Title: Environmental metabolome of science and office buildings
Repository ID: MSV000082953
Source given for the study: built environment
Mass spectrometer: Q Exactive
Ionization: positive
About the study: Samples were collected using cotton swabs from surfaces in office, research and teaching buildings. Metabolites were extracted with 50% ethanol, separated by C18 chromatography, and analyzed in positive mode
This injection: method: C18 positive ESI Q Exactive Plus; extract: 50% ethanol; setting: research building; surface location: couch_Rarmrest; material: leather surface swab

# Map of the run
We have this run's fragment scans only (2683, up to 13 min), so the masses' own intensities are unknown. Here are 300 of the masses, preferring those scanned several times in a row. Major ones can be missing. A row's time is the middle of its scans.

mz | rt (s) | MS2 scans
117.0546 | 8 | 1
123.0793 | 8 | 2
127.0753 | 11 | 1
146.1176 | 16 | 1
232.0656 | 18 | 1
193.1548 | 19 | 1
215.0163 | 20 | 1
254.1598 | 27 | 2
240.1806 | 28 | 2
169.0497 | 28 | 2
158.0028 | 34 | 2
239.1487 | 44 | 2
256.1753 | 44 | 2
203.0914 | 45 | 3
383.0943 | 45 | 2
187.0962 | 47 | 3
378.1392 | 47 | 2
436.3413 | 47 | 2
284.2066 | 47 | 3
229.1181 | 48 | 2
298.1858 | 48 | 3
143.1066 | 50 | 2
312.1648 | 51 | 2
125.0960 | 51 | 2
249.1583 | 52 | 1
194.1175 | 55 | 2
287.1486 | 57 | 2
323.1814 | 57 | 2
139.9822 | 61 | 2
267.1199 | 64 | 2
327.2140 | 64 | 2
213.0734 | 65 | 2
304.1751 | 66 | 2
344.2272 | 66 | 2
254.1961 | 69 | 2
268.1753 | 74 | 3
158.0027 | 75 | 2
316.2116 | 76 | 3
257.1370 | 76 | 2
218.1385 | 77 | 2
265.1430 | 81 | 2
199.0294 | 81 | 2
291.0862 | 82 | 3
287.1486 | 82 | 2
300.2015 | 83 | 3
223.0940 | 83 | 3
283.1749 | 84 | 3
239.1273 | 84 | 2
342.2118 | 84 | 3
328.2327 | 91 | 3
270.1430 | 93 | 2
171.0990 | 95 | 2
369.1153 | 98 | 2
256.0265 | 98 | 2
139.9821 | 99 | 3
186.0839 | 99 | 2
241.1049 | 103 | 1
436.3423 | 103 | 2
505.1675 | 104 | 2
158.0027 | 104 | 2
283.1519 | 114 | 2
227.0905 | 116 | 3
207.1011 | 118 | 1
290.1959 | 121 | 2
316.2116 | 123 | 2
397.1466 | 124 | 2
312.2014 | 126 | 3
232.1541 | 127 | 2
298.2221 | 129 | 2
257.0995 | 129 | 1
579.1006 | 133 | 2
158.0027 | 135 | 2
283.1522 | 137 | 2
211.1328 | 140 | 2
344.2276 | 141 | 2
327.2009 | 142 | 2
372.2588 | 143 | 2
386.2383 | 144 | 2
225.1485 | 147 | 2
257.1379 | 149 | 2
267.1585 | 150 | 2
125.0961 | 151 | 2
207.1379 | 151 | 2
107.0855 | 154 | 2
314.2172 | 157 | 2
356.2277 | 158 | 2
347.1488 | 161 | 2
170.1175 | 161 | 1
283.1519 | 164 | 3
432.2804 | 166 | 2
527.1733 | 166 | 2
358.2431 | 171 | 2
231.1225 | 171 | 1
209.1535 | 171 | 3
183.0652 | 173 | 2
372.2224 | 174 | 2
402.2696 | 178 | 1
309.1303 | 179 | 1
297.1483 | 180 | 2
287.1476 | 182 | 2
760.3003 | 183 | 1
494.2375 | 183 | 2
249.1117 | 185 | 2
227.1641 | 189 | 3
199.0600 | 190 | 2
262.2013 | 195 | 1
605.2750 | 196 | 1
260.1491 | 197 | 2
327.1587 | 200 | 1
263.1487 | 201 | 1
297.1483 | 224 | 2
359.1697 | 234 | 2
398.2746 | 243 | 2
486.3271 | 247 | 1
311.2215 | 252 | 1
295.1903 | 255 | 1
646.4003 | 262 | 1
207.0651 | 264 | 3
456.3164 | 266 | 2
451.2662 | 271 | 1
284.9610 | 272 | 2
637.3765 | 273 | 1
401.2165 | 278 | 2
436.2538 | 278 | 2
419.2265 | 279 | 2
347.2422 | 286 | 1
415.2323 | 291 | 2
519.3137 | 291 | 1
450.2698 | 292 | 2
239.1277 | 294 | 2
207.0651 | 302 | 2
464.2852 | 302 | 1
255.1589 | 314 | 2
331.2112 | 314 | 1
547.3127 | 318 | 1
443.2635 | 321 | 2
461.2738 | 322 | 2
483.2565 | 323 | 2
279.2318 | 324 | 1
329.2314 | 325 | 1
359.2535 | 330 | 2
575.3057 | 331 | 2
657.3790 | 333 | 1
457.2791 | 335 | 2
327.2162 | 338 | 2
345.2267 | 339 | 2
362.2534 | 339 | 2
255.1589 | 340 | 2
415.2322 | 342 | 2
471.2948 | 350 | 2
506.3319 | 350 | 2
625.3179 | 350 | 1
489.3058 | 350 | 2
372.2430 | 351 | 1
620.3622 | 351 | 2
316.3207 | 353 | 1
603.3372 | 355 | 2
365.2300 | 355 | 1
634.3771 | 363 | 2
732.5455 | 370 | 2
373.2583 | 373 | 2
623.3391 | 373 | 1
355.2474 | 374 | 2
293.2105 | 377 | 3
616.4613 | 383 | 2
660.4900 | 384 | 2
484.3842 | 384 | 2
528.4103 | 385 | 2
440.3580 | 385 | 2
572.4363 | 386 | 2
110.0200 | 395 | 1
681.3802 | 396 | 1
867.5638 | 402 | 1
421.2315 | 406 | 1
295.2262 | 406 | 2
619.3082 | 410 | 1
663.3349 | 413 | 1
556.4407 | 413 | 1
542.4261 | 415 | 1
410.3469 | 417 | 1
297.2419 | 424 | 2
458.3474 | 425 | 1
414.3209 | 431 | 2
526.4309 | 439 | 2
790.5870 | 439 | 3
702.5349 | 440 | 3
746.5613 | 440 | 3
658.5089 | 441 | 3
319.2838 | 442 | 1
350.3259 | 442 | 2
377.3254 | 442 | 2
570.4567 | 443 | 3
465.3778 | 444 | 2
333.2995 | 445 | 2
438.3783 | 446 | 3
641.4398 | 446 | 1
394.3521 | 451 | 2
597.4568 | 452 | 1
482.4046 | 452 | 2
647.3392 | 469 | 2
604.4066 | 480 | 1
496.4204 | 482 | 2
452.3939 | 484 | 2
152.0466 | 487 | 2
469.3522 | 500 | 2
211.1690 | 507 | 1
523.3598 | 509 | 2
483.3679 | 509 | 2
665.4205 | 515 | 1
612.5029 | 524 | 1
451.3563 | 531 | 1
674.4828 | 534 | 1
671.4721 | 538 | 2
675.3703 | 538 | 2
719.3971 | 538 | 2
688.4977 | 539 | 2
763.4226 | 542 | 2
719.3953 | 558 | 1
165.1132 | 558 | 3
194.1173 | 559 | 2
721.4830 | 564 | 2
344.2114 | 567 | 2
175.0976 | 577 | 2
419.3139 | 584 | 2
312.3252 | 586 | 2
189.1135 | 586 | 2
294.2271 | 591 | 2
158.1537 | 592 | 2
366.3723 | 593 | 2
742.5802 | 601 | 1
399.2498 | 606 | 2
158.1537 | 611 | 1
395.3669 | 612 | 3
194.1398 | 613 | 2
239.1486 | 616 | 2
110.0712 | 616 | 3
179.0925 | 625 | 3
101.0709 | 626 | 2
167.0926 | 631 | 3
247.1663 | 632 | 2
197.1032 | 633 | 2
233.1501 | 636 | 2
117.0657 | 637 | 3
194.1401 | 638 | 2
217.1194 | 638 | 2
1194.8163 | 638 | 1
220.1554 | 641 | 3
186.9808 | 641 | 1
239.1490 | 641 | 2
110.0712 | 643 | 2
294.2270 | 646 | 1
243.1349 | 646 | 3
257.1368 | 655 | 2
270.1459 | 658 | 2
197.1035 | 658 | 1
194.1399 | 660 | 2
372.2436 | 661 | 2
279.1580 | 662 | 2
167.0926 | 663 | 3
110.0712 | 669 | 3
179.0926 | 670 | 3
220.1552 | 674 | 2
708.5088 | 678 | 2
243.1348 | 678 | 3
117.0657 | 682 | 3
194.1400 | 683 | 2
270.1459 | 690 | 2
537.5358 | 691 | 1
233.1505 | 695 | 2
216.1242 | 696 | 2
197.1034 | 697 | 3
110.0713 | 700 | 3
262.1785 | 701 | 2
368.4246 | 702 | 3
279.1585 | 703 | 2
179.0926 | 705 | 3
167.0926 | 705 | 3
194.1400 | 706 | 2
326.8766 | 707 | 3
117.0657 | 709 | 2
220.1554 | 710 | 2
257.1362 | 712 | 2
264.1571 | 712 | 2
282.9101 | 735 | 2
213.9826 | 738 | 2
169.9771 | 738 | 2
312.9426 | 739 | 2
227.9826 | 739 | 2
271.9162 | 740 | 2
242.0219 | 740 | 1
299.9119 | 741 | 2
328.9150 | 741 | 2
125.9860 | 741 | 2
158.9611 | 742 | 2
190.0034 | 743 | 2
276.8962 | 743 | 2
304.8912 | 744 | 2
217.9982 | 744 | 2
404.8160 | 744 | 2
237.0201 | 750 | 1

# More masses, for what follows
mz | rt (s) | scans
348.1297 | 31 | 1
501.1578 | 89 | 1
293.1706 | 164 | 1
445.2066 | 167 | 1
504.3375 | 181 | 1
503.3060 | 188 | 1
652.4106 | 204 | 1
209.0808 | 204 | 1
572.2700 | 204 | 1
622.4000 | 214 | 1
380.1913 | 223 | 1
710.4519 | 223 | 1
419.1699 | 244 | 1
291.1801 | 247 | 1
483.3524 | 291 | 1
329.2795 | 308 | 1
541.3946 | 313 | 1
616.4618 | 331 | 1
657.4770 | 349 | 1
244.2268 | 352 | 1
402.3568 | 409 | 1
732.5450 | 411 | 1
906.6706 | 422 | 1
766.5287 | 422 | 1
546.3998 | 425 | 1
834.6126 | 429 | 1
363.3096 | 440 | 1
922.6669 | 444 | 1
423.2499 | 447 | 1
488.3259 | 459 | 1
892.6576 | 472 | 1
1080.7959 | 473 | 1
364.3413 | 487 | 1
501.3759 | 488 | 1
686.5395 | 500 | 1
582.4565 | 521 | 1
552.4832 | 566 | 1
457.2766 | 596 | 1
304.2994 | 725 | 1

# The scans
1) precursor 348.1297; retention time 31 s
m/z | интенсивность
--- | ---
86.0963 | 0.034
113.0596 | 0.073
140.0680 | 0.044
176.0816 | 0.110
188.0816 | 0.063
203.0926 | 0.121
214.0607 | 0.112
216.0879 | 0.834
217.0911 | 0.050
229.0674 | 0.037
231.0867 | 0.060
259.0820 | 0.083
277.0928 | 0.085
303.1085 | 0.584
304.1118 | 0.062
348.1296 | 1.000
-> [M+H]+ of C15H17N5O5: Kinetin Riboside, OCC1OC(n2cnc3c(NCc4ccco4)ncnc32)C(O)C1O, or an isomer much like it.
Candidates for C15H17N5O5 [M+H]+, with the chance of each: 48% Kinetin Riboside, OCC1OC(n2cnc3c(NCc4ccco4)ncnc32)C(O)C1O | 6% CC#Cc1nc(N)c2c(C(N)=O)cn(C3OC(CO)C(O)C3O)c2n1 | 46% something else
Assigned peaks: 348.1296 C15H18N5O5+ (precursor) | 303.1085 C14H15N4O4+ (CH3NO lost) | 277.0928 C12H13N4O4+ (C3H5NO lost) | 259.0820 C12H11N4O3+ (C3H7NO2 lost) | 231.0867 C11H11N4O2+ (C4H7NO3 lost) | 216.0879 C10H10N5O+ (C5H8O4 lost) | 214.0607 C11H8N3O2+ (C4H10N2O3 lost) | 203.0926 C10H11N4O+ (C5H7NO4 lost) | 188.0816 C10H10N3O+ (C5H8N2O4 lost) | 176.0816 C9H10N3O+ (C6H8N2O4 lost) | 113.0596 C6H9O2+ | 86.0963 C5H12N+

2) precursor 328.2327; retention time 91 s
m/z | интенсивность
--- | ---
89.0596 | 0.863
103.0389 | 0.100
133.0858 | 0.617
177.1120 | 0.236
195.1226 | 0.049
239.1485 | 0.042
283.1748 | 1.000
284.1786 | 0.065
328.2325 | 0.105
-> Tentatively CCOCCOCCOCCOCCOCCOCCO (C14H30O7, [M+NH4]+). Likely class: Organooxygen compounds.
Candidates for C14H30O7 [M+NH4]+, with the chance of each: 62% CCOCCOCCOCCOCCOCCOCCO | 38% something else
Assigned peaks: 328.2325 C14H34NO7+ (precursor) | 283.1748 C12H27O7+ (C2H7N lost) | 239.1485 C10H23O6+ (C4H11NO lost) | 195.1226 C8H19O5+ (C6H15NO2 lost) | 177.1120 C8H17O4+ | 133.0858 C6H13O3+ | 103.0389 C4H7O3+ | 89.0596 C4H9O2+

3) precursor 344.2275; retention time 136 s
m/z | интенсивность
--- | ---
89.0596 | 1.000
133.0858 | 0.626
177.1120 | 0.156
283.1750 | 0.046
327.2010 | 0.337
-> [M+NH4]+ of C14H30O8: heptaethylene glycol, OCCOCCOCCOCCOCCOCCOCCO. Likely class: Organooxygen compounds.
Candidates for C14H30O8 [M+NH4]+, with the chance of each: 96% heptaethylene glycol, OCCOCCOCCOCCOCCOCCOCCO | 4% something else
Assigned peaks: 327.2010 C14H31O8+ (NH3 lost) | 283.1750 C12H27O7+ (C2H7NO lost) | 177.1120 C8H17O4+ | 133.0858 C6H13O3+ | 89.0596 C4H9O2+

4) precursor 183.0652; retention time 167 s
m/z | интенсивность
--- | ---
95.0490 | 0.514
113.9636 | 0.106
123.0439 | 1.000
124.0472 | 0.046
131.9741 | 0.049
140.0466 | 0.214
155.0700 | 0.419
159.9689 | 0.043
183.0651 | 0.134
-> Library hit: Syringaldehyde; C9H10O4; [M+H]+; COc1cc(C=O)cc(OC)c1O. (Benzenoids > Phenols).
Assigned peaks: 183.0651 C9H11O4+ (precursor) | 155.0700 C8H11O3+ (CO lost) | 140.0466 C7H8O3+• | 123.0439 C7H7O2+ (C2H4O2 lost) | 95.0490 C6H7O+ (C3H4O3 lost)

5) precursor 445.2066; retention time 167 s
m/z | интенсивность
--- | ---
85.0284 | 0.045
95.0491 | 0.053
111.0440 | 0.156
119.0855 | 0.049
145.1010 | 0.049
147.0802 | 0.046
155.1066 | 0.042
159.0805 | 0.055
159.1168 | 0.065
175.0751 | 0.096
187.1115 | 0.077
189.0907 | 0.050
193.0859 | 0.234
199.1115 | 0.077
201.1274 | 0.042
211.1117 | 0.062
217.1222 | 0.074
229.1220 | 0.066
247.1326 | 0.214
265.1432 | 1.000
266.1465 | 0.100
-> Level 2: C21H32O10 | [M+H]+ | CC(C=CC1(O)C2(C)COC1(C)CC(OC1OC(CO)C(O)C(O)C1O)C2)=CC(=O)O Isomers are not excluded. (Lipids and lipid-like molecules / Prenol lipids).
Assigned peaks: 265.1432 C15H21O4+ (C6H12O6 lost) | 247.1326 C15H19O3+ (C6H14O7 lost) | 229.1220 C15H17O2+ | 217.1222 C14H17O2+ | 211.1117 C15H15O+ | 201.1274 C14H17O+ | 199.1115 C14H15O+ | 193.0859 C11H13O3+ | 189.0907 C12H13O2+ | 187.1115 C13H15O+ | 175.0751 C11H11O2+ | 159.1168 C12H15+ | 159.0805 C11H11O+ | 147.0802 C10H11O+ | 145.1010 C11H13+ | 119.0855 C9H11+ | 111.0440 C6H7O2+ | 95.0491 C6H7O+ | 85.0284 C4H5O2+

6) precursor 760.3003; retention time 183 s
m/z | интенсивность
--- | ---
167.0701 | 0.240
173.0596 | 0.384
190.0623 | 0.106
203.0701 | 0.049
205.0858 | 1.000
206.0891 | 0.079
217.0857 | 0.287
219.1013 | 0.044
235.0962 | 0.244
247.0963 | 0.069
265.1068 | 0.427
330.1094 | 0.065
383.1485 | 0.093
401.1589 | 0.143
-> [M+NH4]+, C34H46O18, COc1cc(C2OCC3C(c4cc(OC)c(OC5OC(CO)C(O)C(O)C5O)c(OC)c4)OCC23)cc(OC)c1OC1OC(CO)C(O)C(O)C1O, Eleutheroside E [level 2] Regioisomers cannot be ruled out by MS2. Belongs to Lignan glycosides.
Assigned peaks: 401.1589 C22H25O7+ | 383.1485 C22H23O6+ | 265.1068 C14H17O5+ | 247.0963 C14H15O4+ | 235.0962 C13H15O4+ | 219.1013 C13H15O3+ | 217.0857 C13H13O3+ | 205.0858 C12H13O3+ | 203.0701 C12H11O3+ | 190.0623 C11H10O3+• | 173.0596 C11H9O2+ | 167.0701 C9H11O3+

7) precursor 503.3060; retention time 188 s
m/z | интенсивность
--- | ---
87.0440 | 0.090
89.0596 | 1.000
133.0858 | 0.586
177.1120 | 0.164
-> Level 2: undecaethylene glycol | C22H46O12 | [M+H]+ | OCCOCCOCCOCCOCCOCCOCCOCCOCCOCCOCCO. (Organic oxygen compounds / Organooxygen compounds).
Assigned peaks: 177.1120 C8H17O4+ | 133.0858 C6H13O3+ | 89.0596 C4H9O2+ | 87.0440 C4H7O2+

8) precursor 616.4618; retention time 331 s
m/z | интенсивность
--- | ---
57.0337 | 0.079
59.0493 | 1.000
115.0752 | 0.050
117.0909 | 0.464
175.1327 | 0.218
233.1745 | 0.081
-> [M+NH4]+ of C30H62O11, probably PPG (10), CC(O)COC(C)COC(C)COC(C)COC(C)COC(C)COC(C)COC(C)COC(C)COC(C)CO. Likely class: Organooxygen compounds.
Candidates for C30H62O11 [M+NH4]+, with the chance of each: 81% PPG (10), CC(O)COC(C)COC(C)COC(C)COC(C)COC(C)COC(C)COC(C)COC(C)COC(C)CO | 6% CC(O)COC(C)COC(C)COC(C)COC(C)COCC(C)OCC(C)OCC(C)OCC(C)OCC(C)O | 13% something else
Assigned peaks: 233.1745 C12H25O4+ | 175.1327 C9H19O3+ | 117.0909 C6H13O2+ | 115.0752 C6H11O2+ | 59.0493 C3H7O+ | 57.0337 C3H5O+

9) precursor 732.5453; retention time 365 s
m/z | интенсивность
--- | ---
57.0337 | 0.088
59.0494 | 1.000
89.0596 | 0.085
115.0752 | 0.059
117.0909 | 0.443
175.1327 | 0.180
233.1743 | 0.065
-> [M+NH4]+ of C36H74O13: PPG (12), CC(O)COC(C)COC(C)COC(C)COC(C)COC(C)COC(C)COC(C)COC(C)COC(C)COC(C)COC(C)CO. Likely class: Organooxygen compounds.
Candidates for C36H74O13 [M+NH4]+, with the chance of each: 94% PPG (12), CC(O)COC(C)COC(C)COC(C)COC(C)COC(C)COC(C)COC(C)COC(C)COC(C)COC(C)COC(C)CO | 6% something else
Assigned peaks: 233.1743 C12H25O4+ | 175.1327 C9H19O3+ | 117.0909 C6H13O2+ | 115.0752 C6H11O2+ | 89.0596 C4H9O2+ | 59.0494 C3H7O+ | 57.0337 C3H5O+

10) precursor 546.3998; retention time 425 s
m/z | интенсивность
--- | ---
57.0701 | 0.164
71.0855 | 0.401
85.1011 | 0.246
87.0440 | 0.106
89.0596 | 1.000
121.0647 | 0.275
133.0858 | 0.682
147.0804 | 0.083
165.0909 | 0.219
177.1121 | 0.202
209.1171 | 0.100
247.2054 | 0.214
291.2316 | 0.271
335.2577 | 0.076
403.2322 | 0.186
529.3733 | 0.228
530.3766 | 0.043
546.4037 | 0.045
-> Tentatively CCCCCCCCCc1ccc(OCCOCCOCCOCCOCCOCCOCCO)cc1 or a related isomer (C29H52O8, [M+NH4]+). Likely class: Benzene and substituted derivatives.
Candidates for C29H52O8 [M+NH4]+, with the chance of each: 22% CCCCCCCCCc1ccc(OCCOCCOCCOCCOCCOCCOCCO)cc1 | 18% CCCCCCC(C)(C)c1ccc(OCCOCCOCCOCCOCCOCCOCCO)cc1 | 60% something else
Assigned peaks: 546.4037 C29H56NO8+ (precursor) | 529.3733 C29H53O8+ (NH3 lost) | 403.2322 C20H35O8+ (C9H21N lost) | 291.2316 C19H31O2+ | 247.2054 C17H27O+ | 209.1171 C12H17O3+ | 165.0909 C10H13O2+ | 147.0804 C10H11O+ | 121.0647 C8H9O+ | 87.0440 C4H7O2+ | 85.1011 C6H13+ | 71.0855 C5H11+ | 57.0701 C4H9+

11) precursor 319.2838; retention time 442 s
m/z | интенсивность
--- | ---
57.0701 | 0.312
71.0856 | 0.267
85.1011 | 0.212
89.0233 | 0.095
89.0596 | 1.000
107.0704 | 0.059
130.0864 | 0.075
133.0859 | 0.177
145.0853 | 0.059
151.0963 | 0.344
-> Level 2: Triethylene Glycol Monododecyl Ether | C18H38O4 | [M+H]+ | C(COCCO)OCCOCCCCCCCCCCCC Branching and double-bond position are not determined by this spectrum.
Assigned peaks: 151.0963 C6H15O4+ (C12H24 lost) | 107.0704 C4H11O3+ | 85.1011 C6H13+ | 71.0856 C5H11+ | 57.0701 C4H9+

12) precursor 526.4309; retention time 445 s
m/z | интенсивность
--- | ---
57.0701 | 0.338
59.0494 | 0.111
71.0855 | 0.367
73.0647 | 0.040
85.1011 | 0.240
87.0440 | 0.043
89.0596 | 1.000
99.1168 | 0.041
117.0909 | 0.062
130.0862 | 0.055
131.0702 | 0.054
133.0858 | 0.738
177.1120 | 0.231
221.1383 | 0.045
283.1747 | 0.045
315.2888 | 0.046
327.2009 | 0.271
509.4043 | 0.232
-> Tentatively CCCCCCCCCCCCCOCCOCCOCCOCCOCCOCCOCCO or a related isomer (C27H56O8, [M+NH4]+). Likely class: Organooxygen compounds.
Assigned peaks: 509.4043 C27H57O8+ (NH3 lost) | 327.2009 C14H31O8+ (C13H29N lost) | 283.1747 C12H27O7+ | 131.0702 C6H11O3+ | 117.0909 C6H13O2+ | 99.1168 C7H15+ | 87.0440 C4H7O2+ | 85.1011 C6H13+ | 73.0647 C4H9O+ | 71.0855 C5H11+ | 59.0494 C3H7O+ | 57.0701 C4H9+

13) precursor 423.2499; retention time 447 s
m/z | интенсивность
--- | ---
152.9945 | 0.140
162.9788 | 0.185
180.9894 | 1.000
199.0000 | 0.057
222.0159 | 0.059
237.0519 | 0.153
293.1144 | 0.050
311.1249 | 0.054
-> [M+H]+ of C20H39O7P, probably dibutyl 2-dibutoxyphosphorylbutanedioate, CCCCOC(=O)CC(C(=O)OCCCC)P(=O)(OCCCC)OCCCC.
Candidates for C20H39O7P [M+H]+, with the chance of each: 75% dibutyl 2-dibutoxyphosphorylbutanedioate, CCCCOC(=O)CC(C(=O)OCCCC)P(=O)(OCCCC)OCCCC | 25% something else
Assigned peaks: 311.1249 C12H24O7P+ (C8H16 lost) | 293.1144 C12H22O6P+ (C8H18O lost) | 237.0519 C8H14O6P+ (C12H26O lost) | 199.0000 C4H8O7P+ | 180.9894 C4H6O6P+ | 162.9788 C4H4O5P+ | 152.9945 C3H6O5P+

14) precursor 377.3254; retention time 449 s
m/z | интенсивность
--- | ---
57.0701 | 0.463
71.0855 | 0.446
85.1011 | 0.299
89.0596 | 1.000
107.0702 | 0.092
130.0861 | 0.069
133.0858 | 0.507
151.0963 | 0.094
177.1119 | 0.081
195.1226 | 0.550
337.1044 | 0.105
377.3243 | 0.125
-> Tentatively 2-[2-[2-(2-tridecoxyethoxy)ethoxy]ethoxy]ethanol, CCCCCCCCCCCCCOCCOCCOCCOCCO or a related isomer (C21H44O5, [M+H]+). Likely class: Organooxygen compounds.
Assigned peaks: 377.3243 C21H45O5+ (precursor) | 195.1226 C8H19O5+ (C13H26 lost) | 151.0963 C6H15O4+ | 107.0702 C4H11O3+ | 85.1011 C6H13+ | 71.0855 C5H11+ | 57.0701 C4H9+

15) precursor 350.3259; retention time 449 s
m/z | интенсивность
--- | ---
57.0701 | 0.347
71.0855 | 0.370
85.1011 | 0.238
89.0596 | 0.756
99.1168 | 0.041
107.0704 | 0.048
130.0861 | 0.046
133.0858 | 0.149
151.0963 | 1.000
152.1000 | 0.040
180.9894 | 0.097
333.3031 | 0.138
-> Tentatively 2-[2-(2-tridecoxyethoxy)ethoxy]ethanol, CCCCCCCCCCCCCOCCOCCOCCO or a related isomer (C19H40O4, [M+NH4]+). Likely class: Organooxygen compounds.
Assigned peaks: 151.0963 C6H15O4+ (C13H29N lost) | 107.0704 C4H11O3+ | 99.1168 C7H15+ | 85.1011 C6H13+ | 71.0855 C5H11+ | 57.0701 C4H9+

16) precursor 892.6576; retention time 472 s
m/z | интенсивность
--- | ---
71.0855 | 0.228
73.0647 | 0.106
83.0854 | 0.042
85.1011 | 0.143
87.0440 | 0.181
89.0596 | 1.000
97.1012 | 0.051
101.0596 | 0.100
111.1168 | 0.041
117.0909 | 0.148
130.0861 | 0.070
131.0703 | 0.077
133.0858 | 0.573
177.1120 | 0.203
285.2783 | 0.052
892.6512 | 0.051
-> Tentatively CCCCCCCCCCCCCCOCCOCCOCCOCCOCCOCCOCCOCCOCCOCCOCCOCCOCCOCCOCCO or a related isomer (C44H90O16, [M+NH4]+).
Candidates for C44H90O16 [M+NH4]+, with the chance of each: 33% CCCCCCCCCCCCCCOCCOCCOCCOCCOCCOCCOCCOCCOCCOCCOCCOCCOCCOCCOCCO | 67% something else
Assigned peaks: 892.6512 C44H94NO16+ (precursor) | 285.2783 C18H37O2+ | 177.1120 C8H17O4+ | 133.0858 C6H13O3+ | 131.0703 C6H11O3+ | 117.0909 C6H13O2+ | 111.1168 C8H15+ | 101.0596 C5H9O2+ | 97.1012 C7H13+ | 89.0596 C4H9O2+ | 87.0440 C4H7O2+ | 85.1011 C6H13+ | 83.0854 C6H11+ | 73.0647 C4H9O+ | 71.0855 C5H11+

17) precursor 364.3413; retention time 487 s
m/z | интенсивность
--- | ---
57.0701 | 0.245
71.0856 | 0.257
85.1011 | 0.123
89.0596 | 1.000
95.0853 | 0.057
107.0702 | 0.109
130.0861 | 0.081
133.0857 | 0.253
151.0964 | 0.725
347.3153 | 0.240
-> Tentatively 2-[2-(2-tetradecoxyethoxy)ethoxy]ethanol, CCCCCCCCCCCCCCOCCOCCOCCO or a related isomer (C20H42O4, [M+NH4]+). Likely class: Organooxygen compounds.
Assigned peaks: 347.3153 C20H43O4+ (NH3 lost) | 151.0964 C6H15O4+ | 107.0702 C4H11O3+ | 95.0853 C7H11+ | 85.1011 C6H13+ | 71.0856 C5H11+ | 57.0701 C4H9+

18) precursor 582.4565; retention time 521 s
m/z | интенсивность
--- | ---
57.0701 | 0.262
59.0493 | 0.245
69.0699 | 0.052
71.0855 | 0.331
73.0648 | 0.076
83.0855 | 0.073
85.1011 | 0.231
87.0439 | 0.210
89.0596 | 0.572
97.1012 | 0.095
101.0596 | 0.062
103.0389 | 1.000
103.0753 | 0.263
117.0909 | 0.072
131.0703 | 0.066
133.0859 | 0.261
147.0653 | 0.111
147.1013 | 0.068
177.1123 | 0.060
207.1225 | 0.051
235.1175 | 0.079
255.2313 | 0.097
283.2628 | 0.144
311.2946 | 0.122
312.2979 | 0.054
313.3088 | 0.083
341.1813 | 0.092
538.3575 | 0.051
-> Tentatively CCCCCCCCCCCCCCCCOCCOCCOCCOCCOCCOCCOCC(=O)O or a related isomer (C30H60O9, [M+NH4]+). Likely class: Carboxylic acids and derivatives.
Assigned peaks: 341.1813 C14H29O9+ | 313.3088 C20H41O2+ | 311.2946 C20H39O2+ | 283.2628 C18H35O2+ | 255.2313 C16H31O2+ | 235.1175 C10H19O6+ | 207.1225 C9H19O5+ | 177.1123 C8H17O4+ | 147.1013 C7H15O3+ | 147.0653 C6H11O4+ | 133.0859 C6H13O3+ | 131.0703 C6H11O3+ | 117.0909 C6H13O2+ | 103.0753 C5H11O2+ | 103.0389 C4H7O3+ | 101.0596 C5H9O2+ | 97.1012 C7H13+ | 89.0596 C4H9O2+ | 87.0439 C4H7O2+ | 85.1011 C6H13+ | 83.0855 C6H11+ | 73.0648 C4H9O+ | 71.0855 C5H11+ | 69.0699 C5H9+ | 59.0493 C3H7O+ | 57.0701 C4H9+

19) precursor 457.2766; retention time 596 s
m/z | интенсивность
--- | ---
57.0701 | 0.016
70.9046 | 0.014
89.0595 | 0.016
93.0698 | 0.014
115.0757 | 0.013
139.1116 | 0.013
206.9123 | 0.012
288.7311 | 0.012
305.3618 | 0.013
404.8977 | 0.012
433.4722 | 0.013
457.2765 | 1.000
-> [M+Na]+ of C22H42O8, probably Bis[2-(2-butoxyethoxy)ethyl] hexandioate, CCCCOCCOCCOC(=O)CCCCC(=O)OCCOCCOCCCC.

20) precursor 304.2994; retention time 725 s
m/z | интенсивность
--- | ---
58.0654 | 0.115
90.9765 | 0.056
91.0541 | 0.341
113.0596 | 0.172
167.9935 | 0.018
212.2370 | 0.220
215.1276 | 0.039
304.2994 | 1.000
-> Tentatively Benzododecinium, CCCCCCCCCCCC[N+](C)(C)Cc1ccccc1 or a related isomer (C21H38N, [M]+). Likely class: Benzene and substituted derivatives.
Assigned peaks: 304.2994 C21H38N+ (precursor) | 212.2370 C14H30N+ (C7H8 lost) | 91.0541 C7H7+ | 58.0654 C3H8N+

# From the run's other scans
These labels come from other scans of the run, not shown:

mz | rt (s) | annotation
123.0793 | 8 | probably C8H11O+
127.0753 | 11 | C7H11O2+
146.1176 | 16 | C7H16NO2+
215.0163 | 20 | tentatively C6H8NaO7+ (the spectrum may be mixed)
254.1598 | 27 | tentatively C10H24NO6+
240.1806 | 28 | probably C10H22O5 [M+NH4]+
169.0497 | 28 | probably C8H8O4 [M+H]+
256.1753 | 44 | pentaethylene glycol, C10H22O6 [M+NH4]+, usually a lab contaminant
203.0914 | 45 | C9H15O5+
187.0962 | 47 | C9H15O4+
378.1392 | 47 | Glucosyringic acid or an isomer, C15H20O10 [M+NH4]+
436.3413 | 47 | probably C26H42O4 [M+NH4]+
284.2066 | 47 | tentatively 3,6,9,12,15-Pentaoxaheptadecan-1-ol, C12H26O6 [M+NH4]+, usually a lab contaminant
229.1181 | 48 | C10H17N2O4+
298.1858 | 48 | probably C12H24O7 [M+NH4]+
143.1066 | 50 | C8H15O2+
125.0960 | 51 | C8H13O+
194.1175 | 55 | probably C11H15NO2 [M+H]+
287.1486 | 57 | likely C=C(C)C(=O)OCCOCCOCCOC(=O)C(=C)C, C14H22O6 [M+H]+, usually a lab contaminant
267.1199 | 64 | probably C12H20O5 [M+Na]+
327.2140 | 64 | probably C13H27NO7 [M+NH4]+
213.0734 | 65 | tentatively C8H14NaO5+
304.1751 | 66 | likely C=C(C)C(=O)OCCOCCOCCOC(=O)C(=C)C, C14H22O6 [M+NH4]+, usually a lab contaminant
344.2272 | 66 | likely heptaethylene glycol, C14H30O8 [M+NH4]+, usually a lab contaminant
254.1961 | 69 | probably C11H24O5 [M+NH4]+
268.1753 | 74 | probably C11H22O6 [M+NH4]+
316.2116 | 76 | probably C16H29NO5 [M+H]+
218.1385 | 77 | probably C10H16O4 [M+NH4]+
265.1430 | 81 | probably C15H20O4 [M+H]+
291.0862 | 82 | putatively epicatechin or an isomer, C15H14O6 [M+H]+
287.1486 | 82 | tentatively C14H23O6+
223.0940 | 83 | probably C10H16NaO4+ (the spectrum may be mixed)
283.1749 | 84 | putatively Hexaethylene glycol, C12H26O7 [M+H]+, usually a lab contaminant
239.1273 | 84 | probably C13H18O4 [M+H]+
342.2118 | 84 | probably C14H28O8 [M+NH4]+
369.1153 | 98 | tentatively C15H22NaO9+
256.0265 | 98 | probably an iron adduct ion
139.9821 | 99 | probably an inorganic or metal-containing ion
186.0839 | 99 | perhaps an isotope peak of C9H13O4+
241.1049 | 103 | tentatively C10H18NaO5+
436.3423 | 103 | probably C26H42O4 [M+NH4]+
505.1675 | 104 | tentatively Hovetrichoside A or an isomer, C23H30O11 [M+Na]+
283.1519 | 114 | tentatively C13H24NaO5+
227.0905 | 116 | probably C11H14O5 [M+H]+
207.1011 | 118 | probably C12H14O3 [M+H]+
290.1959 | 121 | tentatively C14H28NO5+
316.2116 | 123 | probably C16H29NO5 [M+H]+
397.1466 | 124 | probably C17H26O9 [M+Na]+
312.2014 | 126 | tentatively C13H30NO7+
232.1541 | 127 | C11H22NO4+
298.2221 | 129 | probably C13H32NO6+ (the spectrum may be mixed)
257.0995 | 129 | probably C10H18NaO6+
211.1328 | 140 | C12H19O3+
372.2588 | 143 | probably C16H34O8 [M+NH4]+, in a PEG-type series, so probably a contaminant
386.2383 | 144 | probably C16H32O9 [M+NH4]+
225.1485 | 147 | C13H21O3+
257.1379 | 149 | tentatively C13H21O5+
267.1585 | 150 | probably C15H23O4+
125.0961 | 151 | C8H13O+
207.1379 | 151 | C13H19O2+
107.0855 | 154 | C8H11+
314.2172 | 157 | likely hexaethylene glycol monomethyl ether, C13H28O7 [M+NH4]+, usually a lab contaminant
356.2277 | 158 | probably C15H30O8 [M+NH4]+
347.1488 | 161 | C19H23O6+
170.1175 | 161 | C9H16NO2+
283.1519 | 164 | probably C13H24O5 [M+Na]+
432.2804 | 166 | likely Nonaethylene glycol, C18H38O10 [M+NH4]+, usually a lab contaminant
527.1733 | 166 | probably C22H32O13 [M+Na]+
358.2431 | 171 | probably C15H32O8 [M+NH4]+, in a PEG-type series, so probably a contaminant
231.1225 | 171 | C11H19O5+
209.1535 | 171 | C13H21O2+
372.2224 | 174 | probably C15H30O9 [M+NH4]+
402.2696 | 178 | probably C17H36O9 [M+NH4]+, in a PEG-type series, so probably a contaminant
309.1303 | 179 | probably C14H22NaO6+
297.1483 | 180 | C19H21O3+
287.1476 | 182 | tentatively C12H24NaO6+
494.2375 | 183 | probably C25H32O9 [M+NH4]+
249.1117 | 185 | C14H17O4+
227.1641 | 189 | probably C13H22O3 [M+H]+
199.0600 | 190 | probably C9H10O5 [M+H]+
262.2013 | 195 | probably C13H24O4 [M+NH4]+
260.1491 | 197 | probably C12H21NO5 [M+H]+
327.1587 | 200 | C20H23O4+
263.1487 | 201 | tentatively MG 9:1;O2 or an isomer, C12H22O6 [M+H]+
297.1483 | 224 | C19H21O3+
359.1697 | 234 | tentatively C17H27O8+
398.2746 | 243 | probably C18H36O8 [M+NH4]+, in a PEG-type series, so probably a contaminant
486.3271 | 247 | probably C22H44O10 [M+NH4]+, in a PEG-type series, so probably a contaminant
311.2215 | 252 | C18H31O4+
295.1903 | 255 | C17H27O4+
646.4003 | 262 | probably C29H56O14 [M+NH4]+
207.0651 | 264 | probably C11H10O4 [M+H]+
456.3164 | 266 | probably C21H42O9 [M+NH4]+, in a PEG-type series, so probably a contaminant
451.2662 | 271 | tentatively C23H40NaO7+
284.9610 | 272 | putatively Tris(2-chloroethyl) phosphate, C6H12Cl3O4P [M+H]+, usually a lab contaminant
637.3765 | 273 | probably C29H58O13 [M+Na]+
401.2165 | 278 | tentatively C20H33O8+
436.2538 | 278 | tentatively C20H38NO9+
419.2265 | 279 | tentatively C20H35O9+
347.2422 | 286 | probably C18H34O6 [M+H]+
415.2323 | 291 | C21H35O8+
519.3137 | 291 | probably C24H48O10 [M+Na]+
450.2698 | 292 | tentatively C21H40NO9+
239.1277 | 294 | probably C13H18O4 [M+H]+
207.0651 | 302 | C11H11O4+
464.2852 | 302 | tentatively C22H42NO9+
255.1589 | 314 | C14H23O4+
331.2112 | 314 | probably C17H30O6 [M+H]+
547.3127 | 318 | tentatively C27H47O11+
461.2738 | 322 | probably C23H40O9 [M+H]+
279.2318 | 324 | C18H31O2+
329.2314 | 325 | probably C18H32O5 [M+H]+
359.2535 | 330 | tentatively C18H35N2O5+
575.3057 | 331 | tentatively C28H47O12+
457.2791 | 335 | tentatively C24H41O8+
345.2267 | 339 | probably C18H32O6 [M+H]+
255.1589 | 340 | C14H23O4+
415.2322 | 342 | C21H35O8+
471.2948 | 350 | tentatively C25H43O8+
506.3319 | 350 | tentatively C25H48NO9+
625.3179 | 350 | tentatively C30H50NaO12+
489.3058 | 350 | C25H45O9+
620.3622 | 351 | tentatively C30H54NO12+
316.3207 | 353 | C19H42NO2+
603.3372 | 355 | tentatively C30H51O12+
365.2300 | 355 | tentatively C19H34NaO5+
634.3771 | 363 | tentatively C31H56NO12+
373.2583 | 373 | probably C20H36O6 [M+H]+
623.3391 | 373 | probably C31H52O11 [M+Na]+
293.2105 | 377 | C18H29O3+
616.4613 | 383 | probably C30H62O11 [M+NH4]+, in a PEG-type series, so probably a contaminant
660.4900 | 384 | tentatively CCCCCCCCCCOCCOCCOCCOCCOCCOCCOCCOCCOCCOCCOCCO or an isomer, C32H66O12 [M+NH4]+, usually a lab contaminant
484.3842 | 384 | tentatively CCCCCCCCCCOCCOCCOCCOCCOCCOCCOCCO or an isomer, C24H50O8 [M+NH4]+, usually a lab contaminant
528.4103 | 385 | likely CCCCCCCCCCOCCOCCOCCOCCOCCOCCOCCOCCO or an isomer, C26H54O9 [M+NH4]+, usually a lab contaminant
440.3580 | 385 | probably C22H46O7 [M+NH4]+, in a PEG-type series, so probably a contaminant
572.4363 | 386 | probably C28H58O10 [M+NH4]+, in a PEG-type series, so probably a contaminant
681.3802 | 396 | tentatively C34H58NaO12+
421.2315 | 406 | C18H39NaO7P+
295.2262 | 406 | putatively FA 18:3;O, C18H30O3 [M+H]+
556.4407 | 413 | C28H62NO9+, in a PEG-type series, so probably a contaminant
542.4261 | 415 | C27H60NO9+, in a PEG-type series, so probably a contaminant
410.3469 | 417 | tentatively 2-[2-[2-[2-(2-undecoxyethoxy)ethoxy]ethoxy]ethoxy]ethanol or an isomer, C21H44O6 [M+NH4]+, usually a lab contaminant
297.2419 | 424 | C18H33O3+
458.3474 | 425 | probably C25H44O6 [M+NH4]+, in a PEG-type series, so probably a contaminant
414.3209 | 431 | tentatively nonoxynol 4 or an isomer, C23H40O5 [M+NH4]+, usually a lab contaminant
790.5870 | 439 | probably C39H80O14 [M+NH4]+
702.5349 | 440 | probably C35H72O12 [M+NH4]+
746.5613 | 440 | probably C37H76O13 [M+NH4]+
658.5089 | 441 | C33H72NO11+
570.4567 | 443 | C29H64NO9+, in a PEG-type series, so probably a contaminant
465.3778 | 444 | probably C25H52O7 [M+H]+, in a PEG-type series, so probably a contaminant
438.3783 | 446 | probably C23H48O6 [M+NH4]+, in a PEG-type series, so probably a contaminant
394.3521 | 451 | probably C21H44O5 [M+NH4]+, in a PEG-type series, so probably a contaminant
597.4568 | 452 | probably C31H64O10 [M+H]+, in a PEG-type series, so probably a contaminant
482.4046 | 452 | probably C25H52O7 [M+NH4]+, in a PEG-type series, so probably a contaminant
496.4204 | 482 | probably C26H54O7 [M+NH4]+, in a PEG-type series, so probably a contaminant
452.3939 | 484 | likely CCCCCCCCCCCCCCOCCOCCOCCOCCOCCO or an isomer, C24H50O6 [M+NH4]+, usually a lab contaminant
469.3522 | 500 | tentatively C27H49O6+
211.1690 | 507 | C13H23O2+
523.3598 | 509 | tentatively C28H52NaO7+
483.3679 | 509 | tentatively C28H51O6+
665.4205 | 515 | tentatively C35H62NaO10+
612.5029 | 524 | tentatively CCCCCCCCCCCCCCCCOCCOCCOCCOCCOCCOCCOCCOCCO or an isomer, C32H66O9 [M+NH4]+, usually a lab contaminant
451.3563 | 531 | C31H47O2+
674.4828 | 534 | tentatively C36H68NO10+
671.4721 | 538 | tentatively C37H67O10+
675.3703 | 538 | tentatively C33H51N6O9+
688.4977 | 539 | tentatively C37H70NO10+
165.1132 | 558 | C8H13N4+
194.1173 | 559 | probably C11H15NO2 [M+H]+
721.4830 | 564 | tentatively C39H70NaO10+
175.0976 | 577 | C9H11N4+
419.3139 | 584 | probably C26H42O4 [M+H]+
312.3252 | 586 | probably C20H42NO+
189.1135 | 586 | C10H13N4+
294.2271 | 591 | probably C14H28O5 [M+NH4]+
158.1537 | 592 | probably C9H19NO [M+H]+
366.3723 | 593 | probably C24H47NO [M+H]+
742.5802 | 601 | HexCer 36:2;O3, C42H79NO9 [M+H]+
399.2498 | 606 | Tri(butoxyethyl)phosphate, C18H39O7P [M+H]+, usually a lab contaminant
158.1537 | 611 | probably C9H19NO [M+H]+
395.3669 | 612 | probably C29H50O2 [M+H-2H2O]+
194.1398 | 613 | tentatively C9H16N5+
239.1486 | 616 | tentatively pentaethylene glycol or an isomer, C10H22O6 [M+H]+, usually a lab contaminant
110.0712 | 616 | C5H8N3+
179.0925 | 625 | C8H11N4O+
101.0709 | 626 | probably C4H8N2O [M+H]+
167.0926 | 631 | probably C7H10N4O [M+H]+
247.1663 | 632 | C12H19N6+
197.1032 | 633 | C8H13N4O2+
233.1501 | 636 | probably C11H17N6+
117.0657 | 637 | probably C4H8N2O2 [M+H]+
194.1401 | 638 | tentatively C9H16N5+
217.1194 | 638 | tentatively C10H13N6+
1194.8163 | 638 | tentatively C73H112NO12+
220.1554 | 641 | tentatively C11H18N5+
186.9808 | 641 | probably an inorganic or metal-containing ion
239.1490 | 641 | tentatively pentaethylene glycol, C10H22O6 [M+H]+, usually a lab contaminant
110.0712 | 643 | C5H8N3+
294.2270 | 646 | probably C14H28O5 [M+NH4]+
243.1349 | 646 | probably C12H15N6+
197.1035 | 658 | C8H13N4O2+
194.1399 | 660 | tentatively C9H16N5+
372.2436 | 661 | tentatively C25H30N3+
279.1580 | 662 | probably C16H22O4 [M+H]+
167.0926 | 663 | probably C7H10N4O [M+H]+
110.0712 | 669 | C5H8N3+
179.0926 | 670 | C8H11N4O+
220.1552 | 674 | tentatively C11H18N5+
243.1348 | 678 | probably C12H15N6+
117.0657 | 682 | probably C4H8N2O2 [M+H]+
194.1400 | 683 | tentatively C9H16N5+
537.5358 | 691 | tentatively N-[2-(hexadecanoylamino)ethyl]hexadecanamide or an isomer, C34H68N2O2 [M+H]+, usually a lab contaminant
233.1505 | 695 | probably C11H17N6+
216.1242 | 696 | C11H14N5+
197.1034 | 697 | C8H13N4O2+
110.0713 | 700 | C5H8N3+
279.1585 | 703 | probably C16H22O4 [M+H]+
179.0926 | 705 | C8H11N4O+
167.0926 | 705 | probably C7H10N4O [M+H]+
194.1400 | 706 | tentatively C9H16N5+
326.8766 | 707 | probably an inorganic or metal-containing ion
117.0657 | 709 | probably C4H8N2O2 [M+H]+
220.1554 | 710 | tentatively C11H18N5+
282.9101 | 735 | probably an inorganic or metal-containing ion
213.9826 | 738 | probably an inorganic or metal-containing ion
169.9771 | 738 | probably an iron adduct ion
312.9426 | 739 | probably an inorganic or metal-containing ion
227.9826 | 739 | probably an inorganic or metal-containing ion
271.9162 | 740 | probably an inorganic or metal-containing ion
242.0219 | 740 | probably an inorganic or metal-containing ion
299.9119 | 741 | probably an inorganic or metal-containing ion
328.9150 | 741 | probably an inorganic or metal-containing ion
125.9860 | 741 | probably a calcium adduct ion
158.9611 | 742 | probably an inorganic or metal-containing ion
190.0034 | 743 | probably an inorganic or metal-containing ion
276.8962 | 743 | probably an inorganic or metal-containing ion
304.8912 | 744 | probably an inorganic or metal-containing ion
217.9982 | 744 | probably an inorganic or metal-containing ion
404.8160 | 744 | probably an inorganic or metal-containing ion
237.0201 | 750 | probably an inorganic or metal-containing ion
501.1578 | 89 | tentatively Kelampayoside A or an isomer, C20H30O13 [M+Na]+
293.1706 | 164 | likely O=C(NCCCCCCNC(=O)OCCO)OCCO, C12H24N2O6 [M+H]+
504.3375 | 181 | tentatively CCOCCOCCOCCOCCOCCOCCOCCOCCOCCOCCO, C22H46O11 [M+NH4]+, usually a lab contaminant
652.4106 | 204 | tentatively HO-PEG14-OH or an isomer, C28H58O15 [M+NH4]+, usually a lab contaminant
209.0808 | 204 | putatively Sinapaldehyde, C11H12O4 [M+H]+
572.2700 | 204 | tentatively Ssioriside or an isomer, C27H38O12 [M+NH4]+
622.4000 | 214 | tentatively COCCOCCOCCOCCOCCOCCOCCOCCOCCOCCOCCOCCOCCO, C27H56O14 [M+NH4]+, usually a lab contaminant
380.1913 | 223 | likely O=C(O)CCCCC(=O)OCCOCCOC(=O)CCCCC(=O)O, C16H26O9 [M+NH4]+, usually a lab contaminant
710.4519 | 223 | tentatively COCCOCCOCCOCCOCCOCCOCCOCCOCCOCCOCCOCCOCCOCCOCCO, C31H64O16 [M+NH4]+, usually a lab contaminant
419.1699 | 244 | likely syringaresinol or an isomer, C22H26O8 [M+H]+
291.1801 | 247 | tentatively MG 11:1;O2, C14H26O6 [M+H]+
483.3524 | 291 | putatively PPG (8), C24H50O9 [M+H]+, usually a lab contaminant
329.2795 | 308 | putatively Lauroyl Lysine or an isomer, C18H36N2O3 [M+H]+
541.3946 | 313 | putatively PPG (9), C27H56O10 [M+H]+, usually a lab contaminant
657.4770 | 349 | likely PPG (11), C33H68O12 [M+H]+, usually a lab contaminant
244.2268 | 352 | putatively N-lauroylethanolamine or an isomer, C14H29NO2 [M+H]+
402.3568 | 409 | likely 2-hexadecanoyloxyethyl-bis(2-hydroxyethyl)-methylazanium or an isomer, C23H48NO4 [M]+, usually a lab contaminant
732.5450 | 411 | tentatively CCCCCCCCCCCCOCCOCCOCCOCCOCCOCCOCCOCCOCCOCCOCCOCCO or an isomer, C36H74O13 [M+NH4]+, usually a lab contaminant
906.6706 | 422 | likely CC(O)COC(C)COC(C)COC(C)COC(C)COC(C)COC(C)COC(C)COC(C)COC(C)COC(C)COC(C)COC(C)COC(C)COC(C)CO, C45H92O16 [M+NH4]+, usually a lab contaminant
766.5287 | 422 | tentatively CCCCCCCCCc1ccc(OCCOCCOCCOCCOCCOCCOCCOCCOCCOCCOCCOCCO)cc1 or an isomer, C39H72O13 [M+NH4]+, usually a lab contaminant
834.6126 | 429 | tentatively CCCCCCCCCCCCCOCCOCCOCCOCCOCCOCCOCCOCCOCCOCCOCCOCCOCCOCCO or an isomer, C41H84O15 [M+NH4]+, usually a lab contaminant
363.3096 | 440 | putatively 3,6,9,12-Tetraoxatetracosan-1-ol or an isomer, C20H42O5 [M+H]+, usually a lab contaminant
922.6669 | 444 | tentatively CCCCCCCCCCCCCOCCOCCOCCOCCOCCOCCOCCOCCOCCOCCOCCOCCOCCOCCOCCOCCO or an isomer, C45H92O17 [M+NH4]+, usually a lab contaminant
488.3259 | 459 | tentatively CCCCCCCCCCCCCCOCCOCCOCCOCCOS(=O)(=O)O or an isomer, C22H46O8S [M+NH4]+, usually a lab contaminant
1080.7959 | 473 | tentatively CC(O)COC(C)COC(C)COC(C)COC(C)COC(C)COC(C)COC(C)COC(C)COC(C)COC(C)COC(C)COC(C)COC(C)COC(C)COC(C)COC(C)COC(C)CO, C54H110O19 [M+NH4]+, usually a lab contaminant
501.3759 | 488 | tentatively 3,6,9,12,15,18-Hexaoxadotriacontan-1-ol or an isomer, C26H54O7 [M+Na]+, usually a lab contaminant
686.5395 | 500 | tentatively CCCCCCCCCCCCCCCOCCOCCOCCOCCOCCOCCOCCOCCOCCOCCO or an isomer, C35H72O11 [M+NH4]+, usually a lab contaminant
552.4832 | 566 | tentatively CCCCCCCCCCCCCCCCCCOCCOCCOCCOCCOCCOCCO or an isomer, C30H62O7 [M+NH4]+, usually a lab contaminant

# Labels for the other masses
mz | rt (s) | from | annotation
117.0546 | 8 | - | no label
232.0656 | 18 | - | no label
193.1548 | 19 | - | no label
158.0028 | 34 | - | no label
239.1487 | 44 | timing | probably [M+H]+ of the molecule that gives 256.1753 (pentaethylene glycol), usually a lab contaminant
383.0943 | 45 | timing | probably [M+Na]+ of the molecule that gives 378.1392 (Glucosyringic acid or an isomer)
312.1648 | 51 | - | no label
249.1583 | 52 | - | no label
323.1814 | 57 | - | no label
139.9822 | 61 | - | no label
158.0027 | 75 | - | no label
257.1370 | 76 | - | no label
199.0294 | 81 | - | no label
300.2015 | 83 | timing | probably [M+NH4]+ of the molecule that gives 283.1749 (putatively Hexaethylene glycol), usually a lab contaminant
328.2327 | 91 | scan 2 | tentatively CCOCCOCCOCCOCCOCCOCCO, C14H30O7 [M+NH4]+, usually a lab contaminant
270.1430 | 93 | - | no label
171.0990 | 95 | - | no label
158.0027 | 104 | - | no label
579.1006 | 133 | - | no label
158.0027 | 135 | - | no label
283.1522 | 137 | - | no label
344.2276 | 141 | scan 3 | heptaethylene glycol, C14H30O8 [M+NH4]+, usually a lab contaminant
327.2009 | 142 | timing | probably [M+H]+ of the molecule that gives 344.2276 (heptaethylene glycol), usually a lab contaminant
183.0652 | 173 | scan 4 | putatively Syringaldehyde, C9H10O4 [M+H]+
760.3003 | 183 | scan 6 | putatively Eleutheroside E or an isomer, C34H46O18 [M+NH4]+
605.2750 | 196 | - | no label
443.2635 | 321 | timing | probably [M+H-H2O]+ of the molecule that gives 461.2738 (C23H40O9)
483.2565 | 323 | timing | probably [M+Na]+ of the molecule that gives 461.2738 (C23H40O9)
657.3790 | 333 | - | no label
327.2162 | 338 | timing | probably [M+H-H2O]+ of the molecule that gives 345.2267 (C18H32O6)
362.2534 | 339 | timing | probably [M+NH4]+ of the molecule that gives 345.2267 (C18H32O6)
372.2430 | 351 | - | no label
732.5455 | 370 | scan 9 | PPG (12), C36H74O13 [M+NH4]+, usually a lab contaminant
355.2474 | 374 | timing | probably [M+H-H2O]+ of the molecule that gives 373.2583 (C20H36O6)
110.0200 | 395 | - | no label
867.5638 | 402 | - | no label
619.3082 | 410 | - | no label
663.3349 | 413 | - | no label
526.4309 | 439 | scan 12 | tentatively CCCCCCCCCCCCCOCCOCCOCCOCCOCCOCCOCCO or an isomer, C27H56O8 [M+NH4]+, usually a lab contaminant
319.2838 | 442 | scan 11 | putatively Triethylene Glycol Monododecyl Ether or an isomer, C18H38O4 [M+H]+, usually a lab contaminant
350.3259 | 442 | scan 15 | tentatively 2-[2-(2-tridecoxyethoxy)ethoxy]ethanol or an isomer, C19H40O4 [M+NH4]+, usually a lab contaminant
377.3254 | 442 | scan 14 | tentatively 2-[2-[2-(2-tridecoxyethoxy)ethoxy]ethoxy]ethanol or an isomer, C21H44O5 [M+H]+, usually a lab contaminant
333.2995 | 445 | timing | probably [M+H]+ of the molecule that gives 350.3259 (tentatively 2-[2-(2-tridecoxyethoxy)ethoxy]ethanol or an isomer), usually a lab contaminant
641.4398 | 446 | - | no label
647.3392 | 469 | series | probably a PEG-type polymer or detergent, in a series 44.026 Da apart in neutral mass
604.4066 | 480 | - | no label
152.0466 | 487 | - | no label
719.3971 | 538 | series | probably a PEG-type polymer or detergent, in a series 44.026 Da apart in neutral mass
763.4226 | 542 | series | probably a PEG-type polymer or detergent, in a series 44.026 Da apart in neutral mass
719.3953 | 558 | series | probably a PEG-type polymer or detergent, in a series 44.026 Da apart in neutral mass
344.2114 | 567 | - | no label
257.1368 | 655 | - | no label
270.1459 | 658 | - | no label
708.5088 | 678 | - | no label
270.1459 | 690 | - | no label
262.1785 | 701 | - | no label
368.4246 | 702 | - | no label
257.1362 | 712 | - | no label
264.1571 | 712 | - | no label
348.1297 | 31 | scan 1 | Kinetin Riboside or an isomer, C15H17N5O5 [M+H]+
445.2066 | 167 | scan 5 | putatively CC(C=CC1(O)C2(C)COC1(C)CC(OC1OC(CO)C(O)C(O)C1O)C2)=CC(=O)O or an isomer, C21H32O10 [M+H]+
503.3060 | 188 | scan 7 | putatively undecaethylene glycol, C22H46O12 [M+H]+, usually a lab contaminant
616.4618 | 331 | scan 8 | likely PPG (10), C30H62O11 [M+NH4]+, usually a lab contaminant
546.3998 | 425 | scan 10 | tentatively CCCCCCCCCc1ccc(OCCOCCOCCOCCOCCOCCOCCO)cc1 or an isomer, C29H52O8 [M+NH4]+, usually a lab contaminant
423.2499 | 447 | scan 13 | likely dibutyl 2-dibutoxyphosphorylbutanedioate, C20H39O7P [M+H]+, usually a lab contaminant
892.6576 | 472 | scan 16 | tentatively CCCCCCCCCCCCCCOCCOCCOCCOCCOCCOCCOCCOCCOCCOCCOCCOCCOCCOCCOCCO or an isomer, C44H90O16 [M+NH4]+, usually a lab contaminant
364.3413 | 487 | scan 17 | tentatively 2-[2-(2-tetradecoxyethoxy)ethoxy]ethanol or an isomer, C20H42O4 [M+NH4]+, usually a lab contaminant
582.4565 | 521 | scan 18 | tentatively CCCCCCCCCCCCCCCCOCCOCCOCCOCCOCCOCCOCC(=O)O or an isomer, C30H60O9 [M+NH4]+, usually a lab contaminant
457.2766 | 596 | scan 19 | likely Bis[2-(2-butoxyethoxy)ethyl] hexandioate, C22H42O8 [M+Na]+, usually a lab contaminant
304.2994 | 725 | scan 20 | tentatively Benzododecinium or an isomer, C21H38N [M]+, usually a lab contaminant

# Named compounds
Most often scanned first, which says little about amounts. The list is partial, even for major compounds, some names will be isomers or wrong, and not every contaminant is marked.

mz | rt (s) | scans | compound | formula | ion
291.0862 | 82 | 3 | putatively epicatechin or an isomer | C15H14O6 | [M+H]+
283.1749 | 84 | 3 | putatively Hexaethylene glycol, usually a lab contaminant | C12H26O7 | [M+H]+
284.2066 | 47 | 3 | tentatively 3,6,9,12,15-Pentaoxaheptadecan-1-ol, usually a lab contaminant | C12H26O6 | [M+NH4]+
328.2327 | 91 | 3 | tentatively CCOCCOCCOCCOCCOCCOCCO, usually a lab contaminant | C14H30O7 | [M+NH4]+
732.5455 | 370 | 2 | PPG (12), usually a lab contaminant | C36H74O13 | [M+NH4]+
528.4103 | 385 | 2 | likely CCCCCCCCCCOCCOCCOCCOCCOCCOCCOCCOCCO or an isomer, usually a lab contaminant | C26H54O9 | [M+NH4]+
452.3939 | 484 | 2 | likely CCCCCCCCCCCCCCOCCOCCOCCOCCOCCO or an isomer, usually a lab contaminant | C24H50O6 | [M+NH4]+
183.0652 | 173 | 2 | putatively Syringaldehyde | C9H10O4 | [M+H]+
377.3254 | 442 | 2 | tentatively 2-[2-[2-(2-tridecoxyethoxy)ethoxy]ethoxy]ethanol or an isomer, usually a lab contaminant | C21H44O5 | [M+H]+
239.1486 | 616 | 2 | tentatively pentaethylene glycol or an isomer, usually a lab contaminant | C10H22O6 | [M+H]+
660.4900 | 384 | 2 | tentatively CCCCCCCCCCOCCOCCOCCOCCOCCOCCOCCOCCOCCOCCOCCO or an isomer, usually a lab contaminant | C32H66O12 | [M+NH4]+
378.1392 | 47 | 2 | Glucosyringic acid or an isomer | C15H20O10 | [M+NH4]+
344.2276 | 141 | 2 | heptaethylene glycol, usually a lab contaminant | C14H30O8 | [M+NH4]+
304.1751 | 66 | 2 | likely C=C(C)C(=O)OCCOCCOCCOC(=O)C(=C)C, usually a lab contaminant | C14H22O6 | [M+NH4]+
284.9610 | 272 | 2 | putatively Tris(2-chloroethyl) phosphate, usually a lab contaminant | C6H12Cl3O4P | [M+H]+
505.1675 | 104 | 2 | tentatively Hovetrichoside A or an isomer | C23H30O11 | [M+Na]+
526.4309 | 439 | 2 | tentatively CCCCCCCCCCCCCOCCOCCOCCOCCOCCOCCOCCO or an isomer, usually a lab contaminant | C27H56O8 | [M+NH4]+
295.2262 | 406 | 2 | putatively FA 18:3;O | C18H30O3 | [M+H]+
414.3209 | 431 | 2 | tentatively nonoxynol 4 or an isomer, usually a lab contaminant | C23H40O5 | [M+NH4]+
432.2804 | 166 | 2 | likely Nonaethylene glycol, usually a lab contaminant | C18H38O10 | [M+NH4]+
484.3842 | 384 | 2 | tentatively CCCCCCCCCCOCCOCCOCCOCCOCCOCCOCCO or an isomer, usually a lab contaminant | C24H50O8 | [M+NH4]+
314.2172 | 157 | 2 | likely hexaethylene glycol monomethyl ether, usually a lab contaminant | C13H28O7 | [M+NH4]+
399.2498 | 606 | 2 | Tri(butoxyethyl)phosphate, usually a lab contaminant | C18H39O7P | [M+H]+
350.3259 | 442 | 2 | tentatively 2-[2-(2-tridecoxyethoxy)ethoxy]ethanol or an isomer, usually a lab contaminant | C19H40O4 | [M+NH4]+
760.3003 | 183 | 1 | putatively Eleutheroside E or an isomer | C34H46O18 | [M+NH4]+
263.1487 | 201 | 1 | tentatively MG 9:1;O2 or an isomer | C12H22O6 | [M+H]+
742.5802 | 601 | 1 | HexCer 36:2;O3 | C42H79NO9 | [M+H]+
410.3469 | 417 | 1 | tentatively 2-[2-[2-[2-(2-undecoxyethoxy)ethoxy]ethoxy]ethoxy]ethanol or an isomer, usually a lab contaminant | C21H44O6 | [M+NH4]+
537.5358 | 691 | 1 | tentatively N-[2-(hexadecanoylamino)ethyl]hexadecanamide or an isomer, usually a lab contaminant | C34H68N2O2 | [M+H]+
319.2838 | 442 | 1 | putatively Triethylene Glycol Monododecyl Ether or an isomer, usually a lab contaminant | C18H38O4 | [M+H]+
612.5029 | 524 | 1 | tentatively CCCCCCCCCCCCCCCCOCCOCCOCCOCCOCCOCCOCCOCCO or an isomer, usually a lab contaminant | C32H66O9 | [M+NH4]+
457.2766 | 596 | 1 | likely Bis[2-(2-butoxyethoxy)ethyl] hexandioate, usually a lab contaminant | C22H42O8 | [M+Na]+
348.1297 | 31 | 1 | Kinetin Riboside or an isomer | C15H17N5O5 | [M+H]+
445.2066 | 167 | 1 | putatively CC(C=CC1(O)C2(C)COC1(C)CC(OC1OC(CO)C(O)C(O)C1O)C2)=CC(=O)O or an isomer | C21H32O10 | [M+H]+
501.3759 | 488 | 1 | tentatively 3,6,9,12,15,18-Hexaoxadotriacontan-1-ol or an isomer, usually a lab contaminant | C26H54O7 | [M+Na]+
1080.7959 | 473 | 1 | tentatively CC(O)COC(C)COC(C)COC(C)COC(C)COC(C)COC(C)COC(C)COC(C)COC(C)COC(C)COC(C)COC(C)COC(C)COC(C)COC(C)COC(C)COC(C)CO, usually a lab contaminant | C54H110O19 | [M+NH4]+
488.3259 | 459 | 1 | tentatively CCCCCCCCCCCCCCOCCOCCOCCOCCOS(=O)(=O)O or an isomer, usually a lab contaminant | C22H46O8S | [M+NH4]+
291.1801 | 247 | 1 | tentatively MG 11:1;O2 | C14H26O6 | [M+H]+
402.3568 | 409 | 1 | likely 2-hexadecanoyloxyethyl-bis(2-hydroxyethyl)-methylazanium or an isomer, usually a lab contaminant | C23H48NO4 | [M]+
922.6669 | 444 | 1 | tentatively CCCCCCCCCCCCCOCCOCCOCCOCCOCCOCCOCCOCCOCCOCCOCCOCCOCCOCCOCCOCCO or an isomer, usually a lab contaminant | C45H92O17 | [M+NH4]+
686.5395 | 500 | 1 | tentatively CCCCCCCCCCCCCCCOCCOCCOCCOCCOCCOCCOCCOCCOCCOCCO or an isomer, usually a lab contaminant | C35H72O11 | [M+NH4]+
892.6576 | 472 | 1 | tentatively CCCCCCCCCCCCCCOCCOCCOCCOCCOCCOCCOCCOCCOCCOCCOCCOCCOCCOCCOCCO or an isomer, usually a lab contaminant | C44H90O16 | [M+NH4]+
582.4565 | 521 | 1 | tentatively CCCCCCCCCCCCCCCCOCCOCCOCCOCCOCCOCCOCC(=O)O or an isomer, usually a lab contaminant | C30H60O9 | [M+NH4]+
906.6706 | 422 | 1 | likely CC(O)COC(C)COC(C)COC(C)COC(C)COC(C)COC(C)COC(C)COC(C)COC(C)COC(C)COC(C)COC(C)COC(C)COC(C)CO, usually a lab contaminant | C45H92O16 | [M+NH4]+
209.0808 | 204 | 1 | putatively Sinapaldehyde | C11H12O4 | [M+H]+
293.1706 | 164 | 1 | likely O=C(NCCCCCCNC(=O)OCCO)OCCO | C12H24N2O6 | [M+H]+
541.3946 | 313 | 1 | putatively PPG (9), usually a lab contaminant | C27H56O10 | [M+H]+
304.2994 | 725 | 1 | tentatively Benzododecinium or an isomer, usually a lab contaminant | C21H38N | [M]+
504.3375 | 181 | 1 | tentatively CCOCCOCCOCCOCCOCCOCCOCCOCCOCCOCCO, usually a lab contaminant | C22H46O11 | [M+NH4]+
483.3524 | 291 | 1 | putatively PPG (8), usually a lab contaminant | C24H50O9 | [M+H]+
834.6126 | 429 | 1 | tentatively CCCCCCCCCCCCCOCCOCCOCCOCCOCCOCCOCCOCCOCCOCCOCCOCCOCCOCCO or an isomer, usually a lab contaminant | C41H84O15 | [M+NH4]+
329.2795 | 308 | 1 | putatively Lauroyl Lysine or an isomer | C18H36N2O3 | [M+H]+
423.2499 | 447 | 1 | likely dibutyl 2-dibutoxyphosphorylbutanedioate, usually a lab contaminant | C20H39O7P | [M+H]+
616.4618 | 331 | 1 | likely PPG (10), usually a lab contaminant | C30H62O11 | [M+NH4]+
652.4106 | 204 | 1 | tentatively HO-PEG14-OH or an isomer, usually a lab contaminant | C28H58O15 | [M+NH4]+
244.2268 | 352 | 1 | putatively N-lauroylethanolamine or an isomer | C14H29NO2 | [M+H]+
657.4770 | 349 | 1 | likely PPG (11), usually a lab contaminant | C33H68O12 | [M+H]+
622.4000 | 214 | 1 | tentatively COCCOCCOCCOCCOCCOCCOCCOCCOCCOCCOCCOCCOCCO, usually a lab contaminant | C27H56O14 | [M+NH4]+
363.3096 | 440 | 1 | putatively 3,6,9,12-Tetraoxatetracosan-1-ol or an isomer, usually a lab contaminant | C20H42O5 | [M+H]+
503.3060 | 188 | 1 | putatively undecaethylene glycol, usually a lab contaminant | C22H46O12 | [M+H]+
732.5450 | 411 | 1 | tentatively CCCCCCCCCCCCOCCOCCOCCOCCOCCOCCOCCOCCOCCOCCOCCOCCO or an isomer, usually a lab contaminant | C36H74O13 | [M+NH4]+
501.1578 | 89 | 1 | tentatively Kelampayoside A or an isomer | C20H30O13 | [M+Na]+
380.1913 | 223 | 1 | likely O=C(O)CCCCC(=O)OCCOCCOC(=O)CCCCC(=O)O, usually a lab contaminant | C16H26O9 | [M+NH4]+
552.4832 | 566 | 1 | tentatively CCCCCCCCCCCCCCCCCCOCCOCCOCCOCCOCCOCCO or an isomer, usually a lab contaminant | C30H62O7 | [M+NH4]+
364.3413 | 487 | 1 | tentatively 2-[2-(2-tetradecoxyethoxy)ethoxy]ethanol or an isomer, usually a lab contaminant | C20H42O4 | [M+NH4]+
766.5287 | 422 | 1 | tentatively CCCCCCCCCc1ccc(OCCOCCOCCOCCOCCOCCOCCOCCOCCOCCOCCOCCO)cc1 or an isomer, usually a lab contaminant | C39H72O13 | [M+NH4]+
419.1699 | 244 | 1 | likely syringaresinol or an isomer | C22H26O8 | [M+H]+
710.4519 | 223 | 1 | tentatively COCCOCCOCCOCCOCCOCCOCCOCCOCCOCCOCCOCCOCCOCCOCCO, usually a lab contaminant | C31H64O16 | [M+NH4]+
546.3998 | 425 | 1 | tentatively CCCCCCCCCc1ccc(OCCOCCOCCOCCOCCOCCOCCO)cc1 or an isomer, usually a lab contaminant | C29H52O8 | [M+NH4]+
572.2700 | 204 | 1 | tentatively Ssioriside or an isomer | C27H38O12 | [M+NH4]+